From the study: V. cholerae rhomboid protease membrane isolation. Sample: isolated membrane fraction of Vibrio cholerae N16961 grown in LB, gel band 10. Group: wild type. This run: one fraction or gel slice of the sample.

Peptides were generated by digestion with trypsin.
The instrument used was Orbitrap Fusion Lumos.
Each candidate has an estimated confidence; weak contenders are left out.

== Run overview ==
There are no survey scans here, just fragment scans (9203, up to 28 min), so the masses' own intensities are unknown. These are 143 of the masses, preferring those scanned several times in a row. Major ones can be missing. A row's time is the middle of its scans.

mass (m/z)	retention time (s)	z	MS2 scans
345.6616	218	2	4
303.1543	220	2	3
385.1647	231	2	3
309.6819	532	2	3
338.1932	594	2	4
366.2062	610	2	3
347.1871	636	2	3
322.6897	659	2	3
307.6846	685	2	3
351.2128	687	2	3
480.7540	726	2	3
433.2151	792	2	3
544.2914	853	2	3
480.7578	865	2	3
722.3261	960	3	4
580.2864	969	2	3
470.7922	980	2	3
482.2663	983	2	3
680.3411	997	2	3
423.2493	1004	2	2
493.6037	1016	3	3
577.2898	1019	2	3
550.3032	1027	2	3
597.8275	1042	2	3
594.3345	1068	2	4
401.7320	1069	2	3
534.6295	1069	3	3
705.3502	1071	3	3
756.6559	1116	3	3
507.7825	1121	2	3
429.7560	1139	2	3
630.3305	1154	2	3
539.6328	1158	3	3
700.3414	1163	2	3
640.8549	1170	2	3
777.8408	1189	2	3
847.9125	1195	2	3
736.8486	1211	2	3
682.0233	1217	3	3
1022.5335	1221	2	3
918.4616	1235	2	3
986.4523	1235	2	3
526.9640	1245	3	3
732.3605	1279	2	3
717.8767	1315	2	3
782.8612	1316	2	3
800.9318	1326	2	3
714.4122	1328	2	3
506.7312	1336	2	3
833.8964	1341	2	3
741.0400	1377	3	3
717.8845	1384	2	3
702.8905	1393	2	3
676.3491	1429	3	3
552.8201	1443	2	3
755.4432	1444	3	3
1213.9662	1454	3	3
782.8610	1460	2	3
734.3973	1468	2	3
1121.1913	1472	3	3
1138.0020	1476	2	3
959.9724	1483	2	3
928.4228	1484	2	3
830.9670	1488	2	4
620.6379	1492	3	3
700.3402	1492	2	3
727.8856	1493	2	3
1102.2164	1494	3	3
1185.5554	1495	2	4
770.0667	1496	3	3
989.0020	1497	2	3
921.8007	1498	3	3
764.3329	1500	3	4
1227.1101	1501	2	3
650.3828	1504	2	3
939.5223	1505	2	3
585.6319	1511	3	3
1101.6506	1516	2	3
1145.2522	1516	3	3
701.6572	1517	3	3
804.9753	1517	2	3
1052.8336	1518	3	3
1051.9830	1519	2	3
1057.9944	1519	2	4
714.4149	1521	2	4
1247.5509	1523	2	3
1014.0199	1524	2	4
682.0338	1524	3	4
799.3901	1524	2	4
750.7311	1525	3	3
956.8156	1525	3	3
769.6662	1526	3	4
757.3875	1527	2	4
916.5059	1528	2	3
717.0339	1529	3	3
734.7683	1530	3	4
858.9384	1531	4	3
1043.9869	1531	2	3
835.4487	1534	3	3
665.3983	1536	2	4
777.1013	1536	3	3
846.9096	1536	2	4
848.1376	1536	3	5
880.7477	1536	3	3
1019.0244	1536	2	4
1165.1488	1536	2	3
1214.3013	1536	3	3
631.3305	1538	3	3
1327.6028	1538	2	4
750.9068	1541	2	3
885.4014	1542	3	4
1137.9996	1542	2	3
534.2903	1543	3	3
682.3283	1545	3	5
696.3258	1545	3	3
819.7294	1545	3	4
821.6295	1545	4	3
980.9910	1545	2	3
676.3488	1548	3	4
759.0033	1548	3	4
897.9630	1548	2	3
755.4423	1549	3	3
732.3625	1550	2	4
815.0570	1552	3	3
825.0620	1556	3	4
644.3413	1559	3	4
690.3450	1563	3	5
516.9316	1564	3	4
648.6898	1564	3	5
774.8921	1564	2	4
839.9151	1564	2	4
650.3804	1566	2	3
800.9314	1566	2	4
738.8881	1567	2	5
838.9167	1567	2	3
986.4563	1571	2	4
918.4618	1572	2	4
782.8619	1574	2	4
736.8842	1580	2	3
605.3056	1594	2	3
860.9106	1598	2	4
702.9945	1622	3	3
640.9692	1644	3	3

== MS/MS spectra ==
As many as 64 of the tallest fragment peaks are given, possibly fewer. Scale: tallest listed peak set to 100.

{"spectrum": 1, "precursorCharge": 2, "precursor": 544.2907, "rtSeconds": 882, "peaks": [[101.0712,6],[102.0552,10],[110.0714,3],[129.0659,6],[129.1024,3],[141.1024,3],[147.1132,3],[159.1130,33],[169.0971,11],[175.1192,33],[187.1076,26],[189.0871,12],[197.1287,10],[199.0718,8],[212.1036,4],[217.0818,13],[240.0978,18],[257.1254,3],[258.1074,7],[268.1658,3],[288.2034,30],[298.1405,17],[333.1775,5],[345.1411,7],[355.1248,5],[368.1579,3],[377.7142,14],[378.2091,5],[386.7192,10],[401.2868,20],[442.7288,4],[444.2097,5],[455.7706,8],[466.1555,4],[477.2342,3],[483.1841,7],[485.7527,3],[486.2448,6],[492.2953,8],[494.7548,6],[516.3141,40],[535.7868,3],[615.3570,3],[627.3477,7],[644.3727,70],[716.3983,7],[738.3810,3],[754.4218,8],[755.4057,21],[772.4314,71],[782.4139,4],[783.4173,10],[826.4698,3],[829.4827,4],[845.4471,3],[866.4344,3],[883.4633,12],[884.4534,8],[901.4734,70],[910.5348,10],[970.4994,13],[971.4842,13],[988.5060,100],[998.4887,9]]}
Fragment ions: {"y(1)": 175.1192, "y(2)": 288.2034, "y(3)": 401.2868, "y(4)": 516.3141, "y(5)": 644.3727, "y(6)": 772.4314, "y(6)^2+": 386.7192, "y(7)": 901.4734, "y(8)": 988.5060, "y(8)^2+": 494.7548, "b(2)": 187.1076, "b(4)": 444.2097, "y(5)-NH3": 627.3477, "y(6)-H2O": 754.4218, "y(6)-NH3": 755.4057, "y(6)-H2O^2+": 377.7142, "y(6)-NH3^2+": 378.2091, "y(7)-H2O": 883.4633, "y(7)-NH3": 884.4534, "y(7)-NH3^2+": 442.7288, "y(8)-H2O": 970.4994, "y(8)-NH3": 971.4842, "y(8)-H2O^2+": 485.7527, "y(8)-NH3^2+": 486.2448, "b(2)-H2O": 169.0971, "b(3)-H2O": 298.1405, "a(2)": 159.1130, "int(SE-CO)": 189.0871, "int(SE-H2O)": 199.0718, "int(SE)": 217.0818, "int(EQ-H2O)": 240.0978, "int(QQ)": 257.1254, "int(EQ)": 258.1074, "int(SEQ)": 345.1411, "Q immonium": 101.0712, "E immonium": 102.0552}
Best match: VSEQQDIIR
Posterior probability: 0.99
Protein: DUF2802 domain-containing protein (VC_2058, Q9KQE2)

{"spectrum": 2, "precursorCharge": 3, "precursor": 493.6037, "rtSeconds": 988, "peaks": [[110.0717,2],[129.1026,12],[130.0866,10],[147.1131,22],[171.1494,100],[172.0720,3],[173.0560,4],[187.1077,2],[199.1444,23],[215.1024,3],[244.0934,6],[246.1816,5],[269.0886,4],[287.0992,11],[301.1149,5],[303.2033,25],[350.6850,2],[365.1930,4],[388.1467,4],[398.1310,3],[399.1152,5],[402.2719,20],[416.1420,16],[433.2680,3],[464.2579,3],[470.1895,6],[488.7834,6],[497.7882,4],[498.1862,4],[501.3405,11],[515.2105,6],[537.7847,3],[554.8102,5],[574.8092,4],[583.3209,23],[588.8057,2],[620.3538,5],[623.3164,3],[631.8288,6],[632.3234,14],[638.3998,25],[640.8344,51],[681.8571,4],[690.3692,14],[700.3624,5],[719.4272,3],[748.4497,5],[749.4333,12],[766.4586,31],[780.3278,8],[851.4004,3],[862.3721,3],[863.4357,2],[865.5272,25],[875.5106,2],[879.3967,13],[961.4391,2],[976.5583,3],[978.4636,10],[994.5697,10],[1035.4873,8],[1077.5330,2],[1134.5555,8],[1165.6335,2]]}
Fragment ions: {"y(1)": 147.1131, "y(2)": 246.1816, "y(3)": 303.2033, "y(4)": 402.2719, "y(5)": 501.3405, "y(6)": 638.3998, "y(7)": 766.4586, "y(8)": 865.5272, "y(8)^2+": 433.2680, "y(9)": 994.5697, "y(9)^2+": 497.7882, "y(10)^2+": 554.8102, "y(11)": 1165.6335, "y(11)^2+": 583.3209, "y(12)^2+": 640.8344, "y(13)^2+": 690.3692, "b(2)": 199.1444, "b(9)": 978.4636, "b(10)": 1077.5330, "b(11)^2+": 588.8057, "y(1)-H2O": 129.1026, "y(1)-NH3": 130.0866, "y(7)-NH3": 749.4333, "y(9)-H2O": 976.5583, "y(9)-H2O^2+": 488.7834, "y(11)-NH3^2+": 574.8092, "y(12)-H2O^2+": 631.8288, "y(12)-NH3^2+": 632.3234, "y(13)-NH3^2+": 681.8571, "b(9)-NH3": 961.4391, "a(2)": 171.1494, "int(GN)": 172.0720, "int(DG)": 173.0560, "int(VD-CO)": 187.1077, "int(VD)": 215.1024, "int(NE)": 244.0934, "int(DGN)": 287.0992, "int(GNE)": 301.1149, "int(VQH)": 365.1930, "int(DGNE)": 416.1420, "H immonium": 110.0717}
Best match: VVDGNEVQHVVGVK
Posterior probability: 0.99
Protein: Ubiquinol--cytochrome c reductase, cytochrome c1 (VC_0575, Q9KUE6)

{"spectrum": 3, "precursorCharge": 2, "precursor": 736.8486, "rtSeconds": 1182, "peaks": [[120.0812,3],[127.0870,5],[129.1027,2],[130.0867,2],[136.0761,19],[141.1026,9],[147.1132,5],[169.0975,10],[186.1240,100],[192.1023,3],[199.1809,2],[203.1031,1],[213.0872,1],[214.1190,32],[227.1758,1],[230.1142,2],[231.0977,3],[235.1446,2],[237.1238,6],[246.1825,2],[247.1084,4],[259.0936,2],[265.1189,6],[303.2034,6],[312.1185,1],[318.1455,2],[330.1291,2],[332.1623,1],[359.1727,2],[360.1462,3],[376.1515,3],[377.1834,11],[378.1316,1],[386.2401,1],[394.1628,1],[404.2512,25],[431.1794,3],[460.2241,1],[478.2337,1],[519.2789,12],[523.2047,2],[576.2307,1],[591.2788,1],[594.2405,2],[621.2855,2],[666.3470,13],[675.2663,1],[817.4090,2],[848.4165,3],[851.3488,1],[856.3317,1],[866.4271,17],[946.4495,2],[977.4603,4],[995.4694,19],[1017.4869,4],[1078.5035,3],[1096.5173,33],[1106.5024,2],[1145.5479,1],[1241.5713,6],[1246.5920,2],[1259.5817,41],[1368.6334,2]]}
Fragment ions: {"y(1)": 147.1132, "y(2)": 246.1825, "y(3)": 303.2034, "y(4)": 404.2512, "y(5)": 519.2789, "y(6)": 666.3470, "y(8)": 866.4271, "y(9)": 995.4694, "y(10)": 1096.5173, "y(11)": 1259.5817, "b(2)": 214.1190, "b(3)": 377.1834, "b(4)": 478.2337, "y(1)-H2O": 129.1027, "y(1)-NH3": 130.0867, "y(4)-H2O": 386.2401, "y(8)-H2O": 848.4165, "y(9)-H2O": 977.4603, "y(10)-H2O": 1078.5035, "y(11)-H2O": 1241.5713, "y(11)-H2O^2+": 621.2855, "b(3)-H2O": 359.1727, "b(4)-H2O": 460.2241, "a(2)": 186.1240, "int(TE-CO)": 203.1031, "int(TE-H2O)": 213.0872, "int(TE)": 231.0977, "int(YT-CO)": 237.1238, "int(YT-H2O)": 247.1084, "int(EE)": 259.0936, "int(YT)": 265.1189, "int(EEA-H2O)": 312.1185, "int(EEA)": 330.1291, "int(YTE-H2O)": 376.1515, "int(YTE)": 394.1628, "int(TEEA)": 431.1794, "int(YTEE)": 523.2047, "F immonium": 120.0812, "Y immonium": 136.0761}
Best match: NVYTEEAFDTGVK
Posterior probability: 0.99
Protein: Tryptophanase (tnaA, Q9KN05)
Likely co-fragmented peptide: ILTQAEAEIEAER, 2+, precursor 736.88. Ions: b(2) 227.1758, y(7) 817.4090, y(8) 946.4495, y(9) 1017.4869, y(10) 1145.5479, y(11) 1246.5920

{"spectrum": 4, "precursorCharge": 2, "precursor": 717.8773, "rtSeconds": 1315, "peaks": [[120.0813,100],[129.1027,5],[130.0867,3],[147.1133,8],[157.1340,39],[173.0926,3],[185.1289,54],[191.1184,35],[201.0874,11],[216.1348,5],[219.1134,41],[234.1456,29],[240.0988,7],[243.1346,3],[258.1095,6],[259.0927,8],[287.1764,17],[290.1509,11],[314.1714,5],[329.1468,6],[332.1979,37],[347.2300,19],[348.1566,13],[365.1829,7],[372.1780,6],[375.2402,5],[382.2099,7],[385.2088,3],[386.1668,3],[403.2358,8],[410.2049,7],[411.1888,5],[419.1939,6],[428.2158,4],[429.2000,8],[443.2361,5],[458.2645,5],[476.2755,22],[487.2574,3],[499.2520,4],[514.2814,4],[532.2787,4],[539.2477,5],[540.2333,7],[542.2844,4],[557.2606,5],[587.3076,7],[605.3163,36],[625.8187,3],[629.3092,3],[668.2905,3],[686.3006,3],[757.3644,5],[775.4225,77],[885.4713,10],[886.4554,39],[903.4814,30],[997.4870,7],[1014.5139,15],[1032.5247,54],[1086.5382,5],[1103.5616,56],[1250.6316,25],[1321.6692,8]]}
Fragment ions: {"y(1)": 147.1133, "y(2)": 234.1456, "y(3)": 347.2300, "y(4)": 476.2755, "y(5)": 605.3163, "y(7)": 775.4225, "y(8)": 903.4814, "y(9)": 1032.5247, "y(10)": 1103.5616, "y(11)": 1250.6316, "y(11)^2+": 625.8187, "y(12)": 1321.6692, "b(2)": 185.1289, "b(3)": 332.1979, "b(4)": 403.2358, "b(5)": 532.2787, "y(1)-H2O": 129.1027, "y(1)-NH3": 130.0867, "y(2)-H2O": 216.1348, "y(4)-H2O": 458.2645, "y(5)-H2O": 587.3076, "y(8)-H2O": 885.4713, "y(8)-NH3": 886.4554, "y(8)-H2O^2+": 443.2361, "y(9)-H2O": 1014.5139, "y(10)-NH3": 1086.5382, "a(2)": 157.1340, "a(4)": 375.2402, "int(AE-CO)": 173.0926, "int(AF-CO)": 191.1184, "int(AE)": 201.0874, "int(AF)": 219.1134, "int(EQ-H2O)": 240.0988, "int(IE)": 243.1346, "int(EQ)": 258.1095, "int(EE)": 259.0927, "int(AFA)": 290.1509, "int(AEQ)": 329.1468, "int(FAE)": 348.1566, "int(IEE)": 372.1780, "int(AEQG)": 386.1668, "int(AFAE)": 419.1939, "int(EQGI)": 428.2158, "int(GIEE)": 429.2000, "F immonium": 120.0813}
Best match: LAFAEQGIEELSK
Posterior probability: 0.99
Protein: Cell division protein FtsZ (ftsZ, Q9KPH1)

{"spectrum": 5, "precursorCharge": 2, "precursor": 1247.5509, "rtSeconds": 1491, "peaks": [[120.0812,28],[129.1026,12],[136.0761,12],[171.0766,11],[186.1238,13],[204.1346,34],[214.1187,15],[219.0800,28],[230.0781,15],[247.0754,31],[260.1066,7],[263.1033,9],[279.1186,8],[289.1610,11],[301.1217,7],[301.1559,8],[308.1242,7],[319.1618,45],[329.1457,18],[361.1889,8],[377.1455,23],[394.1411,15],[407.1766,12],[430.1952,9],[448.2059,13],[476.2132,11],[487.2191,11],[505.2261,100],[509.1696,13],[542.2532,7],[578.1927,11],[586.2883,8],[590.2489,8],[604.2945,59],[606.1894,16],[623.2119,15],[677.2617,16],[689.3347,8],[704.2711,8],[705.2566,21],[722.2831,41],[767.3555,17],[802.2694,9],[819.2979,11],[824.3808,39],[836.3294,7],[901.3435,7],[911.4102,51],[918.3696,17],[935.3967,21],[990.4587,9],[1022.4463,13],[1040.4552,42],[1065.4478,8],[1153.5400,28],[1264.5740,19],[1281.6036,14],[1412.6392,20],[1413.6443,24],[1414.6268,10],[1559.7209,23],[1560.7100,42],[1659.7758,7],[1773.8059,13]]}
Fragment ions: {"y(2)": 204.1346, "y(3)": 319.1618, "y(4)": 448.2059, "y(5)": 505.2261, "y(6)": 604.2945, "y(7)": 767.3555, "y(8)": 824.3808, "y(9)": 911.4102, "y(10)": 1040.4552, "y(11)": 1153.5400, "y(12)": 1281.6036, "y(13)": 1412.6392, "y(14)": 1559.7209, "b(2)": 247.0754, "b(3)": 394.1411, "b(4)": 509.1696, "b(5)": 623.2119, "b(6)": 722.2831, "b(7)": 836.3294, "b(8)": 935.3967, "y(1)-H2O": 129.1026, "y(2)-H2O": 186.1238, "y(4)-H2O": 430.1952, "y(5)-H2O": 487.2191, "y(6)-H2O": 586.2883, "y(10)-H2O": 1022.4463, "y(12)-NH3": 1264.5740, "b(5)-NH3": 606.1894, "b(6)-H2O": 704.2711, "b(6)-NH3": 705.2566, "b(7)-NH3": 819.2979, "b(8)-NH3": 918.3696, "b(9)-NH3": 1065.4478, "a(2)": 219.0800, "int(NV)": 214.1187, "int(DN)": 230.0781, "int(MQ)": 260.1066, "int(FD)": 263.1033, "int(MF)": 279.1186, "int(SGY)": 308.1242, "int(DNV)": 329.1457, "int(NVF)": 361.1889, "int(FDN)": 377.1455, "int(FMQ)": 407.1766, "int(FDNV)": 476.2132, "F immonium": 120.0812, "Y immonium": 136.0761, "y(13) 13C": 1413.6443}
Best match: DMFDNVNVFMQIESGYVGEDGK
Posterior probability: 0.99
Protein: Porin, putative (VC_0972, Q9KTD0)

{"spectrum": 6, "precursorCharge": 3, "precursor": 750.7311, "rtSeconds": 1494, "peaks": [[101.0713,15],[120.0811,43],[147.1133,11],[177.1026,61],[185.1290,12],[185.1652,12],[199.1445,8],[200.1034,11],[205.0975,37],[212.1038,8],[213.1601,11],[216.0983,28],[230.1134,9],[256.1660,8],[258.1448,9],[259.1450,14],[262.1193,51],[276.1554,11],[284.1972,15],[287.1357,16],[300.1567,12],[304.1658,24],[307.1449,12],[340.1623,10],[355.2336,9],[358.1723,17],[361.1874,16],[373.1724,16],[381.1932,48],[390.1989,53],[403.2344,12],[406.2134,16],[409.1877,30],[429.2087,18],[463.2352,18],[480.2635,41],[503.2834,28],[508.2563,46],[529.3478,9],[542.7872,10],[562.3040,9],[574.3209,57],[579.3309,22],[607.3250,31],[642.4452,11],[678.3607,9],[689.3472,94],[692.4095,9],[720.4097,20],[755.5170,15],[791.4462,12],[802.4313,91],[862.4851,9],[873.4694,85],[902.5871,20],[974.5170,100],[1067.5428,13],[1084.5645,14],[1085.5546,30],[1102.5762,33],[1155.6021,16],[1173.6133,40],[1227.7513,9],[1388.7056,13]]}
Fragment ions: {"y(1)": 147.1133, "y(2)": 276.1554, "y(3)": 390.1989, "y(4)": 503.2834, "y(5)": 574.3209, "y(6)": 689.3472, "y(7)": 802.4313, "y(8)": 873.4694, "y(9)": 974.5170, "y(10)": 1102.5762, "y(11)": 1173.6133, "y(13)": 1388.7056, "b(2)": 205.0975, "b(3)": 262.1193, "b(4)": 409.1877, "b(5)": 508.2563, "b(6)": 607.3250, "b(7)": 720.4097, "b(8)": 791.4462, "b(9)": 862.4851, "y(2)-H2O": 258.1448, "y(3)-NH3": 373.1724, "y(10)-H2O": 1084.5645, "y(10)-NH3": 1085.5546, "y(10)-H2O^2+": 542.7872, "y(11)-H2O": 1155.6021, "a(2)": 177.1026, "a(4)": 381.1932, "a(5)": 480.2635, "a(6)": 579.3309, "a(7)": 692.4095, "int(IA)": 185.1290, "int(VI-CO)": 185.1652, "int(VV)": 199.1445, "int(QA)": 200.1034, "int(QT-H2O)": 212.1038, "int(VI)": 213.1601, "int(SQ)": 216.0983, "int(QT)": 230.1134, "int(IAA)": 256.1660, "int(VIA)": 284.1972, "int(ASQ)": 287.1357, "int(AID)": 300.1567, "int(GFV)": 304.1658, "int(VIAA)": 355.2336, "int(AASQ)": 358.1723, "int(GFVV)": 403.2344, "int(QAQT)": 429.2087, "Q immonium": 101.0713, "F immonium": 120.0811}
Best match: GFGFVVIAASQAQTAIDALNEK
Posterior probability: 0.99
Protein: RNA-binding protein (VC_0159, Q9KVI6)

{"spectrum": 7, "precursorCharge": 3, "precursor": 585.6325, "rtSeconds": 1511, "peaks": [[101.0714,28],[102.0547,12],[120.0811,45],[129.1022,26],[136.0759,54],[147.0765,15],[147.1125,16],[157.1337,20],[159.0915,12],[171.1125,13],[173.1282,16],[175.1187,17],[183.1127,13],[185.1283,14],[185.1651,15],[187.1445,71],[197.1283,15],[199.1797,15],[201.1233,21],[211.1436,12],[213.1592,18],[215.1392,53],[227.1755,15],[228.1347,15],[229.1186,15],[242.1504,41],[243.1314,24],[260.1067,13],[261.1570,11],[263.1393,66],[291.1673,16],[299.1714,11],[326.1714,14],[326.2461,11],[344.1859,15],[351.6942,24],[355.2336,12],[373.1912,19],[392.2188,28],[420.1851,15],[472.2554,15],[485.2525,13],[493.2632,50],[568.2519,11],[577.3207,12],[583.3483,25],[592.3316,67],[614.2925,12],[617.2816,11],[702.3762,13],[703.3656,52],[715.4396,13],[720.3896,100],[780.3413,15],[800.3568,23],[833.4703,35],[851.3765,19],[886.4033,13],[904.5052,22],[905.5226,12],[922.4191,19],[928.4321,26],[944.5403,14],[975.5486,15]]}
Fragment ions: {"y(1)": 147.1125, "y(3)": 291.1673, "y(4)": 392.2188, "y(5)": 493.2632, "y(6)": 592.3316, "y(7)": 720.3896, "y(8)": 833.4703, "y(9)": 904.5052, "y(10)": 975.5486, "b(2)": 215.1392, "b(3)": 344.1859, "b(6)": 617.2816, "b(7)": 780.3413, "b(8)": 851.3765, "b(9)": 922.4191, "y(1)-H2O": 129.1022, "y(7)-H2O": 702.3762, "y(7)-NH3": 703.3656, "y(7)-H2O^2+": 351.6942, "b(2)-H2O": 197.1283, "b(3)-H2O": 326.1714, "a(2)": 187.1445, "int(AI-CO)": 157.1337, "int(VT-CO)": 173.1282, "int(VT-H2O)": 183.1127, "int(AI)": 185.1283, "int(VT)": 201.1233, "int(QV)": 228.1347, "int(IQ)": 242.1504, "Q immonium": 101.0714, "E immonium": 102.0547, "Y immonium": 136.0759}
Best match: TLETDGYAAIQVTTGSK
Posterior probability: 0.99
Protein: Large ribosomal subunit protein uL3 (rplC, Q9KNY4)

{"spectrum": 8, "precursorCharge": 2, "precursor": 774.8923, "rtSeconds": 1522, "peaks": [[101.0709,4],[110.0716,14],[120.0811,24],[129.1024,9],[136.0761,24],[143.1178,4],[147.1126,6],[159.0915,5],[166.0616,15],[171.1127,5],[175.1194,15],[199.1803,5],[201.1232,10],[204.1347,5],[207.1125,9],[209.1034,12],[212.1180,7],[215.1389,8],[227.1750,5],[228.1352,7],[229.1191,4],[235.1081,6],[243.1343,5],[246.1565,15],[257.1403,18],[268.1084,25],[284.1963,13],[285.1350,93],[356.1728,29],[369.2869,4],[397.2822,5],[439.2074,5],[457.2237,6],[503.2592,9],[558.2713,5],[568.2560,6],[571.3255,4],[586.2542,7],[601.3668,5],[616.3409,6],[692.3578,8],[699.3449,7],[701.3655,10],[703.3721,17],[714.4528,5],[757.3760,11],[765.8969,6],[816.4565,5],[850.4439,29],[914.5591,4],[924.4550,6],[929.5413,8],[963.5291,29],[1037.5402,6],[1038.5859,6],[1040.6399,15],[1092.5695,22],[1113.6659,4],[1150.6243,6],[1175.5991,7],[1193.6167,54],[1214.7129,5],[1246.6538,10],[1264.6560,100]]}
Fragment ions: {"y(1)": 175.1194, "y(2)": 246.1565, "y(5)": 503.2592, "y(6)": 616.3409, "y(7)": 703.3721, "y(8)": 850.4439, "y(9)": 963.5291, "y(10)": 1092.5695, "y(11)": 1193.6167, "y(12)": 1264.6560, "y(13)^2+": 701.3655, "b(2)": 285.1350, "b(3)": 356.1728, "b(4)": 457.2237, "b(6)": 699.3449, "y(11)-H2O": 1175.5991, "y(12)-H2O": 1246.6538, "y(13)-H2O^2+": 692.3578, "b(4)-H2O": 439.2074, "b(5)-H2O": 568.2560, "a(2)": 257.1403, "precursor-H2O^2+": 765.8969, "int(LG-CO)": 143.1178, "int(LG)": 171.1127, "int(SL)": 201.1232, "int(FS-CO)": 207.1125, "int(HA)": 209.1034, "int(EL-CO)": 215.1389, "int(FS)": 235.1081, "int(EL)": 243.1343, "H immonium": 110.0716, "F immonium": 120.0811}
Best match: FHATELFSLGAEAR
Posterior probability: 0.99
Protein: Outer membrane protein beta-barrel domain-containing protein (VC_1154, Q9KSV2)

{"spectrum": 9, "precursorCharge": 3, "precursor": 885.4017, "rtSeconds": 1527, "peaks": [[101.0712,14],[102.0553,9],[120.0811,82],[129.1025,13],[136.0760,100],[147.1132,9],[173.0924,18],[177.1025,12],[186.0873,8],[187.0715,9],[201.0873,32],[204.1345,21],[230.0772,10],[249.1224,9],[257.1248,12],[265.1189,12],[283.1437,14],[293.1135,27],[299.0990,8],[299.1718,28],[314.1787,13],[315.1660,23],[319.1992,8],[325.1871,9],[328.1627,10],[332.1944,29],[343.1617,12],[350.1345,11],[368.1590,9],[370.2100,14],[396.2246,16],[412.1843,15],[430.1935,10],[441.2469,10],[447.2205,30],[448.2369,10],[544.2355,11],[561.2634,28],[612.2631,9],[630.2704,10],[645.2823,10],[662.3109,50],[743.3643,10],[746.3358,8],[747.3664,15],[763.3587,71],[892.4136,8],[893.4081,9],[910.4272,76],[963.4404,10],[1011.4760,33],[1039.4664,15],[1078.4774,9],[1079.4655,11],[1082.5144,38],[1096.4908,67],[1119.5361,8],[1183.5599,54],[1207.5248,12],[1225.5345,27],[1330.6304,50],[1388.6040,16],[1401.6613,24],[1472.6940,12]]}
Fragment ions: {"y(1)": 147.1132, "y(2)": 204.1345, "y(3)": 332.1944, "y(4)": 447.2205, "y(5)": 561.2634, "y(6)": 662.3109, "y(7)": 763.3587, "y(8)": 910.4272, "y(9)": 1039.4664, "y(10)": 1096.4908, "y(11)": 1225.5345, "y(12)": 1388.6040, "b(2)": 201.0873, "b(6)": 630.2704, "b(7)": 743.3643, "b(9)": 963.4404, "b(11)": 1119.5361, "y(1)-H2O": 129.1025, "y(3)-NH3": 315.1660, "y(4)-NH3": 430.1935, "y(5)-NH3": 544.2355, "y(6)-NH3": 645.2823, "y(7)-NH3": 746.3358, "y(8)-H2O": 892.4136, "y(8)-NH3": 893.4081, "y(10)-H2O": 1078.4774, "y(10)-NH3": 1079.4655, "y(11)-H2O": 1207.5248, "b(6)-H2O": 612.2631, "a(2)": 173.0924, "int(QG)": 186.0873, "int(EG)": 187.0715, "int(ND)": 230.0772, "int(FT)": 249.1224, "int(YE-CO)": 265.1189, "int(YE)": 293.1135, "int(IND)": 343.1617, "int(YEG)": 350.1345, "int(GFY)": 368.1590, "Q immonium": 101.0712, "E immonium": 102.0553, "F immonium": 120.0811, "Y immonium": 136.0760}
Best match: AEINDSLYGVGFYEGEFTTNDQGK
Posterior probability: 0.99
Protein: Outer membrane protein U (ompU, P0C6Q6)
Likely co-fragmented peptide: LGQAAFTATYNNAETAK, 2+, precursor 885.94. Ions: b(3) 299.1718, y(3) 319.1992, b(4) 370.2100, b(5) 441.2469, y(7) 747.3664, y(9) 1011.4760, y(10) 1082.5144, y(11) 1183.5599, y(12) 1330.6304, y(13) 1401.6613, y(14) 1472.6940

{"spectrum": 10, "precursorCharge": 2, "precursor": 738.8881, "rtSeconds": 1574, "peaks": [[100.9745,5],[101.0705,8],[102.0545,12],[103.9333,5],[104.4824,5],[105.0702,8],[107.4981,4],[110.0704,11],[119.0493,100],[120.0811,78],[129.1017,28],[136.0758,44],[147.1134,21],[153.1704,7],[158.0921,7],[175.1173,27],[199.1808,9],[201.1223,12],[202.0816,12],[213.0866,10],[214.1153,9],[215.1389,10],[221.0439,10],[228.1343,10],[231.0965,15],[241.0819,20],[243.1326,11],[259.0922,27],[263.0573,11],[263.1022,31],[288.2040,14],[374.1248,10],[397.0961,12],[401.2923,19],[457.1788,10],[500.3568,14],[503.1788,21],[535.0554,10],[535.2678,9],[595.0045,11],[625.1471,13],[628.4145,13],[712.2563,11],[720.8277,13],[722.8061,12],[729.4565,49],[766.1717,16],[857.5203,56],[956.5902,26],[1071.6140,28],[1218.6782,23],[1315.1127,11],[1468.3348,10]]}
Fragment ions: {"y(1)": 175.1173, "y(2)": 288.2040, "y(3)": 401.2923, "y(4)": 500.3568, "y(5)": 628.4145, "y(6)": 729.4565, "y(7)": 857.5203, "y(8)": 956.5902, "y(9)": 1071.6140, "y(10)": 1218.6782, "b(2)": 259.0922, "y(1)-NH3": 158.0921, "b(2)-H2O": 241.0819, "b(4)-H2O": 503.1788, "a(1)": 102.0545, "a(2)": 231.0965, "int(VQ)": 228.1343, "int(FD)": 263.1022, "Q immonium": 101.0705, "F immonium": 120.0811}
Best match: EEFDVQTQVLLR
Posterior probability: 0.99
Protein: Ubiquinone biosynthesis accessory factor UbiK (ubiK, Q9KVI3)

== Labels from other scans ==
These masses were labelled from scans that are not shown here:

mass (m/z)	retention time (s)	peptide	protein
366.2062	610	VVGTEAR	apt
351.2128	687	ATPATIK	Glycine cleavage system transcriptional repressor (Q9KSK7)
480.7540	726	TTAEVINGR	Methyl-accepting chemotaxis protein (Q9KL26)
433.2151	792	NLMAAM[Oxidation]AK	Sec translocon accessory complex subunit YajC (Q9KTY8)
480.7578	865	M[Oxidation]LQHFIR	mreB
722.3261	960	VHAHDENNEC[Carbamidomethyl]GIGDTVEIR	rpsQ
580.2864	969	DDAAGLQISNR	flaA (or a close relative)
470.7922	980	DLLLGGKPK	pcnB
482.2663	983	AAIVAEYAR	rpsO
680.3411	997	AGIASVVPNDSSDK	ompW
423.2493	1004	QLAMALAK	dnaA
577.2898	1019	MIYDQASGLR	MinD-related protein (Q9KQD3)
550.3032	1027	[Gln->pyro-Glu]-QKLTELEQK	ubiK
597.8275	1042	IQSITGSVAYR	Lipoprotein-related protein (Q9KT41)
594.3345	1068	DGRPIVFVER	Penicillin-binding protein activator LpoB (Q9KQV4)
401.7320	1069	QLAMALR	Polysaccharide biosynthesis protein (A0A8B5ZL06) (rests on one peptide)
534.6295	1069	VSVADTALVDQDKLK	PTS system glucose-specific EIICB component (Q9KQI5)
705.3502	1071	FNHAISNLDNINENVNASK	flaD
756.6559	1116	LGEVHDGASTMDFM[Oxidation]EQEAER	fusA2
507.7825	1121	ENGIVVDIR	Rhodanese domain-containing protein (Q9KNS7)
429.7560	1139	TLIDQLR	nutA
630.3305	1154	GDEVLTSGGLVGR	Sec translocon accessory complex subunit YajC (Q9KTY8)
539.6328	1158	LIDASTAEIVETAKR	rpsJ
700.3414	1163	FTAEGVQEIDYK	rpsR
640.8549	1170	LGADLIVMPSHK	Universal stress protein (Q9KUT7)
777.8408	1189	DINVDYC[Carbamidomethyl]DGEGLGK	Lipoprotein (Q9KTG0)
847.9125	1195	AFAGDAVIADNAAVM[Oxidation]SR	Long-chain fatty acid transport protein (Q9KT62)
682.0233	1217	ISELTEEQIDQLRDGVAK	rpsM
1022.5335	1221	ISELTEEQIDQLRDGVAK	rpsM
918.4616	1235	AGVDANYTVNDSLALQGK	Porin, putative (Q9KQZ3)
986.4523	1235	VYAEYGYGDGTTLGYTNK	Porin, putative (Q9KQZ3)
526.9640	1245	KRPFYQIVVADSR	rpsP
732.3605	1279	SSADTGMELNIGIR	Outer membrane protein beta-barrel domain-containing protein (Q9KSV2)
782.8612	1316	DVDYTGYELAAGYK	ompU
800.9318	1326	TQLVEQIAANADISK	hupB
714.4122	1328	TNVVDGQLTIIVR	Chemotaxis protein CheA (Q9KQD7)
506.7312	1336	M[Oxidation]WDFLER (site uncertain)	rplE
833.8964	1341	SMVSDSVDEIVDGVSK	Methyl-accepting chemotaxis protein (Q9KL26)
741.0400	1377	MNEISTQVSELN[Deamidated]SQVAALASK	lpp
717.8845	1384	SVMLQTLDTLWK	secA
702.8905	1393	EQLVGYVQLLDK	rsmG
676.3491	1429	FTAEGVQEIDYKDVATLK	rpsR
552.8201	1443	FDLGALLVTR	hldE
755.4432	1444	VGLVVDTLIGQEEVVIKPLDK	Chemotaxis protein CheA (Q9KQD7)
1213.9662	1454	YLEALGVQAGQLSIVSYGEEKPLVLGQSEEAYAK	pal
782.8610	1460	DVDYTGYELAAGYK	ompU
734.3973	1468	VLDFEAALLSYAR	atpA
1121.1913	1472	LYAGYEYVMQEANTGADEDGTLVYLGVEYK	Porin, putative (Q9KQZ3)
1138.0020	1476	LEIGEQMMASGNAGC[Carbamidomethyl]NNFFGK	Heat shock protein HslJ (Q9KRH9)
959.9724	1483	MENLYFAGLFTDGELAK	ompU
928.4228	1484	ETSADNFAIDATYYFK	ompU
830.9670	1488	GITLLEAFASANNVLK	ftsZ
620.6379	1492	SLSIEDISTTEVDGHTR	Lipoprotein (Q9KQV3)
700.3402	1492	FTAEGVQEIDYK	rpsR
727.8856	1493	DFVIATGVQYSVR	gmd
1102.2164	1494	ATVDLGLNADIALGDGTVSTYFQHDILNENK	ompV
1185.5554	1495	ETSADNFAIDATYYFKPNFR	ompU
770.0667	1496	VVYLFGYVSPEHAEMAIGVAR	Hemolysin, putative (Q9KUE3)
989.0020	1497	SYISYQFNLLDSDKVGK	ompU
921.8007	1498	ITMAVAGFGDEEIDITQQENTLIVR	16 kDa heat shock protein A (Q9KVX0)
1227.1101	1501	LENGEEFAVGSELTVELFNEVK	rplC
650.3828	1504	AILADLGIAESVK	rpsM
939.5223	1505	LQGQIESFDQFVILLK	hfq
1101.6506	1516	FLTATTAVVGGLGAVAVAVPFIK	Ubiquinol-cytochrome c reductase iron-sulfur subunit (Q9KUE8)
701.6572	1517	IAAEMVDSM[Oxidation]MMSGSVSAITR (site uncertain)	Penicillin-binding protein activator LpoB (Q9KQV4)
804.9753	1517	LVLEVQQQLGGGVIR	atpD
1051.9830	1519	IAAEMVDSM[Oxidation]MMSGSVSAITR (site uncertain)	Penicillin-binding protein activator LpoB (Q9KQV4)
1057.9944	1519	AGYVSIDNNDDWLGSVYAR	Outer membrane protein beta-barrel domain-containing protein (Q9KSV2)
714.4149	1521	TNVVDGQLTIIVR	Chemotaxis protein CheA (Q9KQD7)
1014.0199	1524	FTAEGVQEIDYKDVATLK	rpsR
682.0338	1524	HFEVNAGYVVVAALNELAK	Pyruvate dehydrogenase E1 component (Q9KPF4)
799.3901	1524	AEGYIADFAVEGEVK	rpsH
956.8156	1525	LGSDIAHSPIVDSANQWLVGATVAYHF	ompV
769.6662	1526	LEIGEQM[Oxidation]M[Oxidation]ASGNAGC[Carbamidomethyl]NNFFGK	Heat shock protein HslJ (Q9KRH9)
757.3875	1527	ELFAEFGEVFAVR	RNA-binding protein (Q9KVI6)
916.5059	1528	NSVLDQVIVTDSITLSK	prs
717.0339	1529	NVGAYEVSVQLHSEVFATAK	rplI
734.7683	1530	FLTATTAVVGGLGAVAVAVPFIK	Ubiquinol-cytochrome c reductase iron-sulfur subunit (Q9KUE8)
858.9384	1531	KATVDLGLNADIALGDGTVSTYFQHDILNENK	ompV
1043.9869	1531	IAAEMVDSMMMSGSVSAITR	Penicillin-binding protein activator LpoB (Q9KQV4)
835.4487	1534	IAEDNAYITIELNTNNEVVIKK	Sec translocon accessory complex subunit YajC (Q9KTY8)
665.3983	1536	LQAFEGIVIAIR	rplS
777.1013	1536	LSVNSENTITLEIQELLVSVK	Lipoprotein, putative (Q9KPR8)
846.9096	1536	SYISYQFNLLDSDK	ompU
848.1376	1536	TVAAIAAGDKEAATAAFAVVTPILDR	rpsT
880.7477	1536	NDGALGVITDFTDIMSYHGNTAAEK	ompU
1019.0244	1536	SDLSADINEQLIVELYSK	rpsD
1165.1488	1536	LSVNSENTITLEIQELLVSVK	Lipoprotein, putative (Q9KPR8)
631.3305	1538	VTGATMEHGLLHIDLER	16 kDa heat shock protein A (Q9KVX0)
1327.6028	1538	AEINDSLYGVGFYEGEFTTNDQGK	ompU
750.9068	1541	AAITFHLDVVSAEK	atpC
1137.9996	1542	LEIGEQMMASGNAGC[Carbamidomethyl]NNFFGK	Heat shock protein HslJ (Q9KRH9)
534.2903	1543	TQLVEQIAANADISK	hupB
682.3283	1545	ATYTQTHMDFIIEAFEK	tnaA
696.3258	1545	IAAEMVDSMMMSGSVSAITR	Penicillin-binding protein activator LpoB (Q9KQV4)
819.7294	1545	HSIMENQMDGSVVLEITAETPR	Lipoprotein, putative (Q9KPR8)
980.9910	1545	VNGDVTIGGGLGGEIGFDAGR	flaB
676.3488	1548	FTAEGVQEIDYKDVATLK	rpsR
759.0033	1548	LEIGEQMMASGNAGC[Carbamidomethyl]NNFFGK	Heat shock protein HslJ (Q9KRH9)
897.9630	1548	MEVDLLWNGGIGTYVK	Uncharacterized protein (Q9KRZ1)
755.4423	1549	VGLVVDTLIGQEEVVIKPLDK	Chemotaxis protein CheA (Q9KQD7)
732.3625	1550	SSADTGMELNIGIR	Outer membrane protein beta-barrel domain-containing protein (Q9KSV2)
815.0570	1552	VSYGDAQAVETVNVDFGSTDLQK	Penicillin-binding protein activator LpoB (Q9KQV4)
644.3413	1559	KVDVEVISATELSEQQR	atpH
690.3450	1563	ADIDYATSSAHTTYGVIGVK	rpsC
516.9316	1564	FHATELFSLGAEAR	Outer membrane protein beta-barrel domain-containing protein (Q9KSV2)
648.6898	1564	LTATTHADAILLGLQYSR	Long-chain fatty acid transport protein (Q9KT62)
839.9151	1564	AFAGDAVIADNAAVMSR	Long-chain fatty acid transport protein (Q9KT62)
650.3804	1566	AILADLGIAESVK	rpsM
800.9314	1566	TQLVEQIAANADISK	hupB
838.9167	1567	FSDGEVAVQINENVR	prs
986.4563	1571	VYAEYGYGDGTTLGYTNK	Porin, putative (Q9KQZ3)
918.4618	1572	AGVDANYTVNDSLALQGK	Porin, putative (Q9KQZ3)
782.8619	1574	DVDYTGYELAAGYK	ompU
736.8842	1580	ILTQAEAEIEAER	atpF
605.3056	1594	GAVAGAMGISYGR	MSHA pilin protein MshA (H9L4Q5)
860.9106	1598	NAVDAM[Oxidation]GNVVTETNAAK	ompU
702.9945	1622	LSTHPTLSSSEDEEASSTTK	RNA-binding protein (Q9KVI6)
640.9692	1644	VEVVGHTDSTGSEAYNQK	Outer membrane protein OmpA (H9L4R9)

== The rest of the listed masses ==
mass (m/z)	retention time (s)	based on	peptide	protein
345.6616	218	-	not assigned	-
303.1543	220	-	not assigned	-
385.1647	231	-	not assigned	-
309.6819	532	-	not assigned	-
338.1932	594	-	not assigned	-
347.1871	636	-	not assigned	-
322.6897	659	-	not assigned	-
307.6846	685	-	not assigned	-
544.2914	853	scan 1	VSEQQDIIR	DUF2802 domain-containing protein (Q9KQE2)
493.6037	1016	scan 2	VVDGNEVQHVVGVK	Ubiquinol--cytochrome c reductase, cytochrome c1 (Q9KUE6)
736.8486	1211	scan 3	NVYTEEAFDTGVK	tnaA
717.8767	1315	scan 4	LAFAEQGIEELSK	ftsZ
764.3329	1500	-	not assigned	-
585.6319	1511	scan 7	TLETDGYAAIQVTTGSK	rplC
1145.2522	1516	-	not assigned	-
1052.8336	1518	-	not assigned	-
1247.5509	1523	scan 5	DMFDNVNVFMQIESGYVGEDGK	Porin, putative (Q9KTD0)
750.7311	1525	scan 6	GFGFVVIAASQAQTAIDALNEK	RNA-binding protein (Q9KVI6)
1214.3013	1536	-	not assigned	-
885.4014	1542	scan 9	AEINDSLYGVGFYEGEFTTNDQGK	ompU
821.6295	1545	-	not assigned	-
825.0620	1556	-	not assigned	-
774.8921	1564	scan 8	FHATELFSLGAEAR	Outer membrane protein beta-barrel domain-containing protein (Q9KSV2)
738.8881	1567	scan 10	EEFDVQTQVLLR	ubiK

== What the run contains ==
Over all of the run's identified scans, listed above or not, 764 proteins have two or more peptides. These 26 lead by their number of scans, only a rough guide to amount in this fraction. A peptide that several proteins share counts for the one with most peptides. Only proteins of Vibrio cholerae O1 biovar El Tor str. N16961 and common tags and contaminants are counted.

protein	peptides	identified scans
Outer membrane protein U (ompU, P0C6Q6)	27	189
Pyruvate dehydrogenase E1 component (VC_2414, Q9KPF4)	47	85
Uncharacterized protein (VC_1492, Q9KRZ1)	53	80
Tryptophanase (tnaA, Q9KN05)	25	64
Porin, putative (VC_1854, Q9KQZ3)	15	50
Elongation factor Tu-B (tufB, Q9KUZ6)	20	49
Long-chain fatty acid transport protein (VC_1043, Q9KT62)	21	47
Outer membrane protein beta-barrel domain-containing protein (VC_1154, Q9KSV2)	8	46
Chemotaxis protein CheA (VC_2063, Q9KQD7)	16	45
Serine/threonine kinase YeaG (VC_1872, Q9KQX5)	29	44
Heat shock protein HslJ (VC_1663, Q9KRH9)	6	44
Keratin, type II cytoskeletal 1 (KRT1, P04264, Homo sapiens), a common contaminant	30	43
ATP synthase subunit alpha (atpA, Q9KNH3)	28	43
Elongation factor G 2 (fusA2, Q9KPM5)	25	42
Cell division protein FtsZ (ftsZ, Q9KPH1)	18	42
P-type Zn(2+) transporter (VC_1033, Q9KT72)	23	41
Penicillin-binding protein activator LpoB (VC_1894, Q9KQV4)	10	41
Dihydrolipoyllysine-residue succinyltransferase component of 2-oxoglutarate dehydrogenase complex (VC_2086, Q9KQB4)	20	40
Aldehyde-alcohol dehydrogenase (VC_2033, Q9KQG5)	26	38
Keratin, type I cytoskeletal 10 (KRT10, P13645, Homo sapiens), a common contaminant	25	38
Succinate dehydrogenase flavoprotein subunit (VC_2089, Q9KQB1)	21	38
ATP synthase subunit beta (atpD, Q9KNH5)	19	38
Chaperonin GroEL 1 (groEL1, Q9KNR7)	19	38
Large ribosomal subunit protein uL5 (rplE, Q9KNZ6)	20	37
2-oxoglutarate dehydrogenase E1 component (VC_2087, Q9KQB3)	25	36
Ribose-phosphate pyrophosphokinase (prs, Q9KQ22)	16	36

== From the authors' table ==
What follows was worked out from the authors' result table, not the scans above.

**Protein content of the total membrane fraction of Vibrio cholerae N16961 (rows 1–238 of 1672)**

Wild-type Vibrio cholerae El Tor strain N16961 was grown overnight in LB broth. The cells were broken in a French press, and after debris was removed, membranes were pelleted by ultracentrifugation. This pellet holds both inner and outer membranes and was analysed by gel-based LC-MS/MS with spectral counting.

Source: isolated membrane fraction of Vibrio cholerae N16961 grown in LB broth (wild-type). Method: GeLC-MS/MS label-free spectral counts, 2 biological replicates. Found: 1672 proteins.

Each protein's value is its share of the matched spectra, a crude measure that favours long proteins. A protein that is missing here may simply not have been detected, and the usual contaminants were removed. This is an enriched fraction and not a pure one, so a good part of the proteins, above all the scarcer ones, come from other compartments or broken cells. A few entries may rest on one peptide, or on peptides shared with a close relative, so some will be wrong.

- VC_1492 (Glutamate dehydrogenase) [Q9KRZ1]  4.7%
- ompU (Outer membrane protein U) [P0C6Q6]  4.3%
- VC_2414 (Pyruvate dehydrogenase E1 component) [Q9KPF4]  2.7%
- groEL1 (Chaperonin GroEL 1) [Q9KNR7]  1.8%
- VC_2087 (Oxoglutarate dehydrogenase (succinyl-transferring)) [Q9KQB3]  1.7%
- rpoC (DNA-directed RNA polymerase subunit beta') [Q9KV29]  1.4%
- rpoB (DNA-directed RNA polymerase subunit beta) [Q9KV30]  1.3%
- VC_A0576 (Heme transport protein HutA) [Q9KM13]  1.3%
- VC_2089 (Succinate dehydrogenase flavoprotein subunit) [Q9KQB1]  1.1%
- lpd (Dihydrolipoyl dehydrogenase) [Q9KPF6]  1%
- atpD (ATP synthase subunit beta) [Q9KNH5]  1%
- atpA (ATP synthase subunit alpha) [Q9KNH3]  0.89%
- VC_2086 (Dihydrolipoyllysine-residue succinyltransferase component of 2-oxoglutarate dehydrogenase complex) [Q9KQB4]  0.88%
- flaC (Flagellin C) [P0C6C5]  0.84%
- VC_1854 (Porin, putative) [Q9KQZ3]  0.82%
- VC_1043 (Long-chain fatty acid transport protein) [Q9KT62]  0.79%
- flaD (Flagellin D) [P0C6C6]  0.76%
- flaB (Flagellin B) [P0C6C4]  0.63%
- nutA (5'-nucleotidase) [Q9KQ30]  0.6%
- irgA (Iron-regulated outer membrane virulence protein) [P0C6R0]  0.59%
- VC_2656 (Fumarate reductase flavoprotein subunit) [Q9KNS5]  0.58%
- nqrA (Na(+)-translocating NADH-quinone reductase subunit A) [Q9KPS1]  0.57%
- VC_A0923 (Methyl-accepting chemotaxis protein) [Q9KL26]  0.56%
- VC_2413 (Acetyltransferase component of pyruvate dehydrogenase complex) [Q9KPF5]  0.54%
- fusA2 (Elongation factor G 2) [Q9KPM5]  0.53%
- VC_2213 (Outer membrane protein OmpA) [H9L4R9]  0.53%
- VC_0972 (Porin, putative) [Q9KTD0]  0.52%
- tufB/tufA (Elongation factor Tu-B) [Q9KUZ6]  0.52%
- secA (Protein translocase subunit SecA) [Q9KPH4]  0.5%
- flaA (Flagellin A) [P0C6C3]  0.49%
- lamB (Maltoporin) [Q56652]  0.49%
- tolC (Outer membrane protein TolC) [Q9K2Y1]  0.48%
- rnr (Ribonuclease R) [Q9KNY1]  0.47%
- atpF (ATP synthase subunit b) [Q9KNH1]  0.47%
- glnAv (Glutamine synthetase) [Q9KNJ2]  0.47%
- viuA (Ferric vibriobactin receptor ViuA) [P0C6R1]  0.45%
- VC_2013 (PTS system glucose-specific EIICB component) [Q9KQI5]  0.43%
- VC_1033 (Cation transport ATPase, E1-E2 family) [Q9KT72]  0.43%
- VC_1985 (Long-chain-fatty-acid--CoA ligase) [Q9KQL3]  0.42%
- nqrF (Na(+)-translocating NADH-quinone reductase subunit F) [Q9X4Q8]  0.42%
- VC_0566 (Periplasmic serine endoprotease DegP-like) [Q9KUF5]  0.4%
- VC_1298 (Methyl-accepting chemotaxis protein) [Q9KSF8]  0.4%
- VC_1918 (Peptidyl-prolyl cis-trans isomerse D) [Q9KQT0]  0.4%
- tnaA (Tryptophanase) [Q9KN05]  0.38%
- VC_0575 (Ubiquinol--cytochrome c reductase, cytochrome c1) [Q9KUE6]  0.38%
- VC_1950 (Trimethylamine-N-oxide reductase) [Q9KQP8]  0.37%
- bamA (Outer membrane protein assembly factor BamA) [Q9KPW0]  0.37%
- VC_0251 (Acyl protein synthase/acyl-CoA reductase RfbN) [Q9KV99]  0.36%
- VC_1894 (Penicillin-binding protein activator LpoB) [Q9KQV4]  0.36%
- prs (Ribose-phosphate pyrophosphokinase) [Q9KQ22]  0.36%
- VC_0554 (Protease, insulinase family/protease, insulinase family) [Q9KUG7]  0.35%
- ompV (Outer membrane protein OmpV) [P06111]  0.35%
- fadJ (Fatty acid oxidation complex subunit alpha) [Q9KT58]  0.35%
- VC_2088 (Succinate dehydrogenase iron-sulfur subunit) [Q9KQB2]  0.35%
- ppk (Polyphosphate kinase) [Q9KU07]  0.35%
- ompW (Outer membrane protein W) [P17266]  0.34%
- VC_A0906 (Methyl-accepting chemotaxis protein) [Q9KL42]  0.34%
- VC_A1069 (Methyl-accepting chemotaxis protein) [Q9KKN3]  0.34%
- rpoA (DNA-directed RNA polymerase subunit alpha) [Q9KP08]  0.33%
- VC_0200 (Iron(III) compound receptor) [Q9KVE6]  0.32%
- VC_1248 (Methyl-accepting chemotaxis protein) [Q9KSK8]  0.32%
- VC_1154 (Outer membrane protein beta-barrel domain-containing protein) [Q9KSV2]  0.31%
- VC_2341 (Long-chain-fatty-acid--CoA ligase, putative) [Q9KPM6]  0.31%
- VC_A0975 (Endopeptidase La) [Q9KKX5]  0.31%
- VC_0354 (Peptidyl-prolyl cis-trans isomerase) [Q9KV04]  0.31%
- VC_2161 (Methyl-accepting chemotaxis protein) [Q9KQ43]  0.31%
- lptD (LPS-assembly protein LptD) [Q9KUR9]  0.31%
- lpoA (Penicillin-binding protein activator LpoA) [Q9KUE0]  0.3%
- ftsH (ATP-dependent zinc metalloprotease FtsH) [Q9KU86]  0.3%
- VC_1740 (Acyl-coenzyme A dehydrogenase) [Q9KRA2]  0.3%
- VC_1439 (Cbb3-type cytochrome c oxidase subunit) [Q9KS22]  0.3%
- atpG (ATP synthase gamma chain) [Q9KNH4]  0.29%
- VC_0947 (Serine-type D-Ala-D-Ala carboxypeptidase) [Q9KTF5]  0.29%
- VC_1039 (AsmA protein) [Q9KT66]  0.28%
- pckA (Phosphoenolpyruvate carboxykinase (ATP)) [Q9KNK0]  0.27%
- glpK (Glycerol kinase) [Q9KLJ9]  0.27%
- VC_2092 (Citrate synthase) [Q9KQA8]  0.26%
- VC_0245 (RfbG protein) [Q9KVA4]  0.26%
- VC_0550 (Oxaloacetate decarboxylase, alpha subunit) [Q9KUH1]  0.26%
- metQ (Probable D-methionine-binding lipoprotein MetQ) [Q9KTJ7]  0.26%
- maeA (NAD-dependent malic enzyme) [Q9KSR8]  0.26%
- rpsD (Small ribosomal subunit protein uS4) [Q9KP07]  0.26%
- VC_A0657 (Glycerol-3-phosphate dehydrogenase) [Q9KLT4]  0.26%
- VC_2305 (Outer membrane protein OmpK) [Q9KPR1]  0.25%
- VC_1757 (Transporter, AcrB/D/F family) [Q9KR85]  0.25%
- atpH (ATP synthase subunit delta) [Q9KNH2]  0.25%
- pal (Peptidoglycan-associated protein) [Q9KR12]  0.25%
- rpsC (Small ribosomal subunit protein uS3) [Q9KNZ0]  0.25%
- VC_2298 (Lipoprotein, putative) [Q9KPR8]  0.25%
- hflK (Protein HflK) [Q9KV09]  0.24%
- VC_1872 (AAA_PrkA domain-containing protein) [Q9KQX5]  0.24%
- lon (Lon protease) [Q9KQS8]  0.24%
- VC_0995 (PTS system, N-acetylglucosamine-specific IIABC component) [Q9KTA8]  0.24%
- VC_0604 (Aconitate hydratase B) [Q9KUB8]  0.24%
- rpsB (Small ribosomal subunit protein uS2) [Q9KPV2]  0.23%
- VC_0573 (Ubiquinol-cytochrome c reductase iron-sulfur subunit) [Q9KUE8]  0.23%
- nqrC (Na(+)-translocating NADH-quinone reductase subunit C) [P0C6E0]  0.22%
- VC_1663 (Heat shock protein HslJ) [Q9KRH9]  0.22%
- VC_2657 (Fumarate reductase iron-sulfur subunit) [Q9KNS4]  0.21%
- VC_A0563 (NAD(P) transhydrogenase subunit alpha) [Q9KM26]  0.21%
- VC_2063 (Phosphorelay protein LuxU) [Q9KQD7]  0.2%
- VC_0409 (MSHA pilin protein MshA) [H9L4Q5]  0.2%
- rne (Ribonuclease E) [Q9KQG8]  0.2%
- pepA (Cytosol aminopeptidase) [P0C6E1]  0.2%
- VC_0216 (Methyl-accepting chemotaxis protein) [Q9KVD0]  0.2%
- VC_1905 (Alanine dehydrogenase) [Q9KQU3]  0.2%
- rpsE (Small ribosomal subunit protein uS5) [Q9KP01]  0.2%
- btuB (Vitamin B12 transporter BtuB) [Q9KVI9]  0.19%
- hflC (Protein HflC) [Q9KV08]  0.19%
- VC_A0977 (ABC transporter, ATP-binding protein) [Q9KKX3]  0.19%
- VC_A1034 (Methyl-accepting chemotaxis protein) [Q9KKR7]  0.19%
- pepB (Peptidase B) [Q9KTX5]  0.19%
- VC_1313 (Methyl-accepting chemotaxis protein) [Q9KSE4]  0.19%
- VC_1091 (Oligopeptide ABC transporter, periplasmic oligopeptide-binding protein) [Q9KT14]  0.18%
- VC_0976 (Protein QmcA) [Q9KTC6]  0.18%
- secD (Protein translocase subunit SecD) [Q9KTY7]  0.18%
- VC_1844 (Cytochrome d ubiquinol oxidase, subunit I) [Q9KR03]  0.18%
- gyrB (DNA gyrase subunit B) [Q9KVX3]  0.18%
- ftsZ (Cell division protein FtsZ) [Q9KPH1]  0.17%
- VC_1915 (30S ribosomal protein S1) [Q9KQT3]  0.17%
- VC_1994 (Protease 4) [Q9KQK4]  0.17%
- rplE (Large ribosomal subunit protein uL5) [Q9KNZ6]  0.17%
- fadI (3-ketoacyl-CoA thiolase) [Q9KT59]  0.17%
- VC_0490 (Plasmid-related protein) [Q9KUM5]  0.17%
- VC_1485 (DUF3466 family protein) [Q9KRZ8]  0.17%
- eno (Enolase) [Q9KPC5]  0.17%
- gyrA (DNA gyrase subunit A) [Q9KSJ8]  0.16%
- VC_1756 (Periplasmic linker protein, putative) [Q9KR86]  0.16%
- malT (HTH-type transcriptional regulator MalT) [Q9KNF3]  0.16%
- tkt2/tkt1 (Transketolase 2) [Q9KLW7]  0.16%
- ribH (6,7-dimethyl-8-ribityllumazine synthase) [Q9KPU4]  0.16%
- VC_1951 (Cytochrome c-type protein) [Q9KQP7]  0.16%
- VC_2033 (Aldehyde-alcohol dehydrogenase) [Q9KQG5]  0.16%
- groEL2 (Chaperonin GroEL 2) [Q9KLC6]  0.15%
- VC_1441 (Cytochrome c oxidase, subunit CcoO) [Q9KS20]  0.15%
- dxs (1-deoxy-D-xylulose-5-phosphate synthase) [Q9KTL3]  0.15%
- rpsG (Small ribosomal subunit protein uS7) [Q9KUZ8]  0.15%
- acsA (Acetyl-coenzyme A synthetase) [Q9KV59]  0.15%
- VC_0239 (NodB homology domain-containing protein) [Q9KVA7]  0.15%
- recA (Protein RecA) [P45383]  0.15%
- VC_1198 (FAD-binding PCMH-type domain-containing protein) [Q9KSQ8]  0.15%
- VC_0170 (Peptide ABC transporter, ATP-binding protein) [Q9KVH6]  0.14%
- VC_0402 (MSHA biogenesis protein MshL) [Q9KUV9]  0.14%
- VC_0622 (Histidine kinase) [Q9KUA1]  0.14%
- VC_2614 (Cyclic AMP receptor protein) [Q9KNW6]  0.14%
- VC_0018 (16 kDa heat shock protein A) [Q9KVX0]  0.14%
- VC_0118 (Uroporphyrin-III C-methyltransferase, putative) [Q9KVM3]  0.14%
- VC_A1084 (Toxin secretion ATP-binding protein) [Q9KKL9]  0.14%
- rpsH (Small ribosomal subunit protein uS8) [Q9KNZ8]  0.14%
- VC_2231 (Acyl-coenzyme A dehydrogenase) [Q9KPY1]  0.13%
- VC_A0663 (Methyl-accepting chemotaxis protein) [Q9KLS8]  0.13%
- VC_0260 (Mannosyl-transferase) [H9L4R0]  0.13%
- sucC (Succinate--CoA ligase [ADP-forming] subunit beta) [Q9KQB5]  0.13%
- rplA (Large ribosomal subunit protein uL1) [Q9KV33]  0.13%
- VC_2333 (Ribosomal protein S6 modification protein-related protein) [Q9KPN3]  0.13%
- guaB (Inosine-5'-monophosphate dehydrogenase) [Q9KTW3]  0.13%
- VC_2197 (Flagellar hook protein FlgE) [Q9KQ10]  0.13%
- VC_A0895 (Chemotactic transducer-related protein) [Q9KL53]  0.13%
- mrcA (Penicillin-binding protein 1A) [Q9KNU5]  0.12%
- VC_1993 (2,4-dienoyl-CoA reductase) [Q9KQK5]  0.12%
- katG (Catalase-peroxidase) [Q9KRS6]  0.12%
- mreB (Cell shape-determining protein MreB) [H9L4S9]  0.12%
- VC_0574 (Cytochrome b) [Q9KUE7]  0.12%
- dnaJ (Chaperone protein DnaJ) [O34242]  0.12%
- VC_A0738 (TraF protein) [Q9KLK5]  0.12%
- VC_0164 (Multidrug resistance protein, putative) [Q9KVI2]  0.12%
- mdh (Malate dehydrogenase) [Q9KUT3]  0.12%
- rplB (Large ribosomal subunit protein uL2) [Q9KNY7]  0.12%
- rplN (Large ribosomal subunit protein uL14) [Q9KNZ4]  0.12%
- VC_A1082 (GGDEF domain-containing protein) [Q9KKM1]  0.12%
- VC_1643 (Methyl-accepting chemotaxis protein) [Q9KRJ7]  0.12%
- VC_2698 (Aspartate ammonia-lyase) [Q9KNN3]  0.12%
- rpsM (Small ribosomal subunit protein uS13) [Q9KP05]  0.12%
- hlyB (Methyl-accepting chemotaxis protein HlyB) [P15492]  0.11%
- VC_0159 (RNA-binding protein) [Q9KVI6]  0.11%
- rplC (Large ribosomal subunit protein uL3) [Q9KNY4]  0.11%
- VC_1754 (Paraquat-inducible protein B) [Q9KR88]  0.11%
- VC_1547 (Biopolymer transport protein ExbB-related protein) [Q9KRT8]  0.11%
- yidC (Membrane protein insertase YidC) [Q9KVY4]  0.11%
- pta (Phosphate acetyltransferase) [Q9KT08]  0.11%
- rpsI (Small ribosomal subunit protein uS9) [Q9KUF0]  0.11%
- VC_0731 (Alkyl hydroperoxide reductase C) [Q9KTZ9]  0.11%
- lldD (L-lactate dehydrogenase) [Q9KKW6]  0.11%
- atpC (ATP synthase epsilon chain) [Q9KNH6]  0.11%
- gmd (GDP-mannose 4,6-dehydratase) [Q06952]  0.11%
- bamB (Outer membrane protein assembly factor BamB) [Q9KTW8]  0.11%
- VC_1890 (NADH dehydrogenase) [Q9KQV8]  0.11%
- VC_1321 (Transgly domain-containing protein) [Q9KSD7]  0.11%
- VC_A0270 (Serine-type D-Ala-D-Ala carboxypeptidase) [Q9KMQ0]  0.11%
- VC_1064 (Lipoprotein-related protein) [Q9KT41]  0.11%
- rplM (Large ribosomal subunit protein uL13) [Q9KUF1]  0.1%
- VC_1987 (Outer membrane lipoprotein Slp, putative) [Q9KQL1]  0.1%
- pnp (Polyribonucleotide nucleotidyltransferase) [Q9KU76]  0.1%
- VC_1909 (DNA repair protein) [Q9KQT9]  0.1%
- VC_0132 (Lipoprotein) [Q9KVL0]  0.1%
- VC_1898 (Methyl-accepting chemotaxis protein) [Q9KQV0]  0.1%
- bamC (Outer membrane protein assembly factor BamC) [Q9KQ48]  0.1%
- accD (Acetyl-coenzyme A carboxylase carboxyl transferase subunit beta) [Q9KTA3]  0.1%
- capV (cGAMP-activated phospholipase) [Q9KVG8]  0.099%
- VC_1094 (Oligopeptide ABC transporter, ATP-binding protein) [Q9KT11]  0.098%, seen in 1 of 2
- VC_2000 (Glyceraldehyde-3-phosphate dehydrogenase) [Q9KQJ8]  0.098%
- pyrB (Aspartate carbamoyltransferase catalytic subunit) [Q9KP66]  0.097%
- VC_0168 (Cytochrome c5) [Q9KVH8]  0.096%
- msbA (ATP-dependent lipid A-core flippase) [Q9KQW9]  0.095%
- VC_0973 (Lipoprotein) [Q9KTC9]  0.093%
- lpp (Major outer membrane lipoprotein Lpp) [Q9KNA6]  0.093%
- rpoD (RNA polymerase sigma factor RpoD) [Q9KUK1]  0.092%
- VC_A1083 (EAL domain-containing protein) [Q9KKM0]  0.092%
- VC_1141 (Isocitrate dehydrogenase) [Q9KSW5]  0.091%
- rplI (Large ribosomal subunit protein bL9) [Q9KUY9]  0.091%
- VC_0112 (Cytochrome c4) [Q9KVM9]  0.09%
- htpG (Chaperone protein HtpG) [P22359]  0.09%
- VC_A1033 (Extracellular solute-binding protein, putative) [Q9KKR8]  0.088%
- lptE (LPS-assembly lipoprotein LptE) [Q9KTE8]  0.088%
- VC_2202 (Chemotaxis protein CheV) [Q9KQ05]  0.088%
- VC_A0921 (PlsC domain-containing protein) [Q9KL28]  0.088%
- VC_2483 (Acetolactate synthase) [Q9KP90]  0.088%
- ffh (Signal recognition particle protein) [Q9KUG1]  0.087%
- VC_A0176 (Methyl-accepting chemotaxis protein) [Q9KMZ0]  0.087%
- VC_0300 (Cyclic nucleotide-binding domain-containing protein) [Q9KV57]  0.087%
- VC_0036 (FixG-related protein) [Q9KVV3]  0.087%
- rpsF (Small ribosomal subunit protein bS6) [Q9KUZ2]  0.086%
- VC_1367 (GGDEF family protein) [Q9KS92]  0.085%
- VC_A0552 (Fatty acid cis/trans isomerase) [Q9KM37]  0.085%
- VC_1256 (Ribonucleoside-diphosphate reductase) [Q9KSK0]  0.085%
- rpsK (Small ribosomal subunit protein uS11) [P66367]  0.085%
- VC_1904 (Leucine-responsive regulatory protein) [Q9KQU4]  0.083%
- accA (Acetyl-coenzyme A carboxylase carboxyl transferase subunit alpha) [Q9KPW8]  0.082%
- rho (Transcription termination factor Rho) [Q9KV50]  0.082%
- VC_2462 (Signal peptidase I) [Q9KPB1]  0.082%
- VC_2289 (FAD:protein FMN transferase) [Q9KPS3]  0.082%
- VC_A0985 (Oxidoreductase/iron-sulfur cluster-binding protein) [Q9KKW5]  0.081%
- lysS (Lysine--tRNA ligase) [Q9KU60]  0.081%
- VC_0199 (Hemolysin secretion ATP-binding protein, putative) [Q9KVE7]  0.08%
- VC_2451 (GTP pyrophosphokinase) [H9L4Q9]  0.08%
- VC_2041 (Hydrolase) [Q9KQF7]  0.08%
- VC_1437 (Cation transport ATPase, E1-E2 family) [Q9KS24]  0.08%
- VC_0480 (Small-conductance mechanosensitive channel) [Q9KUN5]  0.08%

Outer membrane porins such as OmpU, OmpA and the putative porins VC_1854 and VC_0972 rank near the top together with iron-uptake receptors (HutA, IrgA, ViuA), respiratory complexes and flagellins. Abundant cytoplasmic enzymes also rank highly, among them glutamate dehydrogenase, pyruvate and oxoglutarate dehydrogenase components, GroEL and RNA polymerase. This is expected of a crude high-speed pellet, which carries over large soluble complexes and flagellar filaments.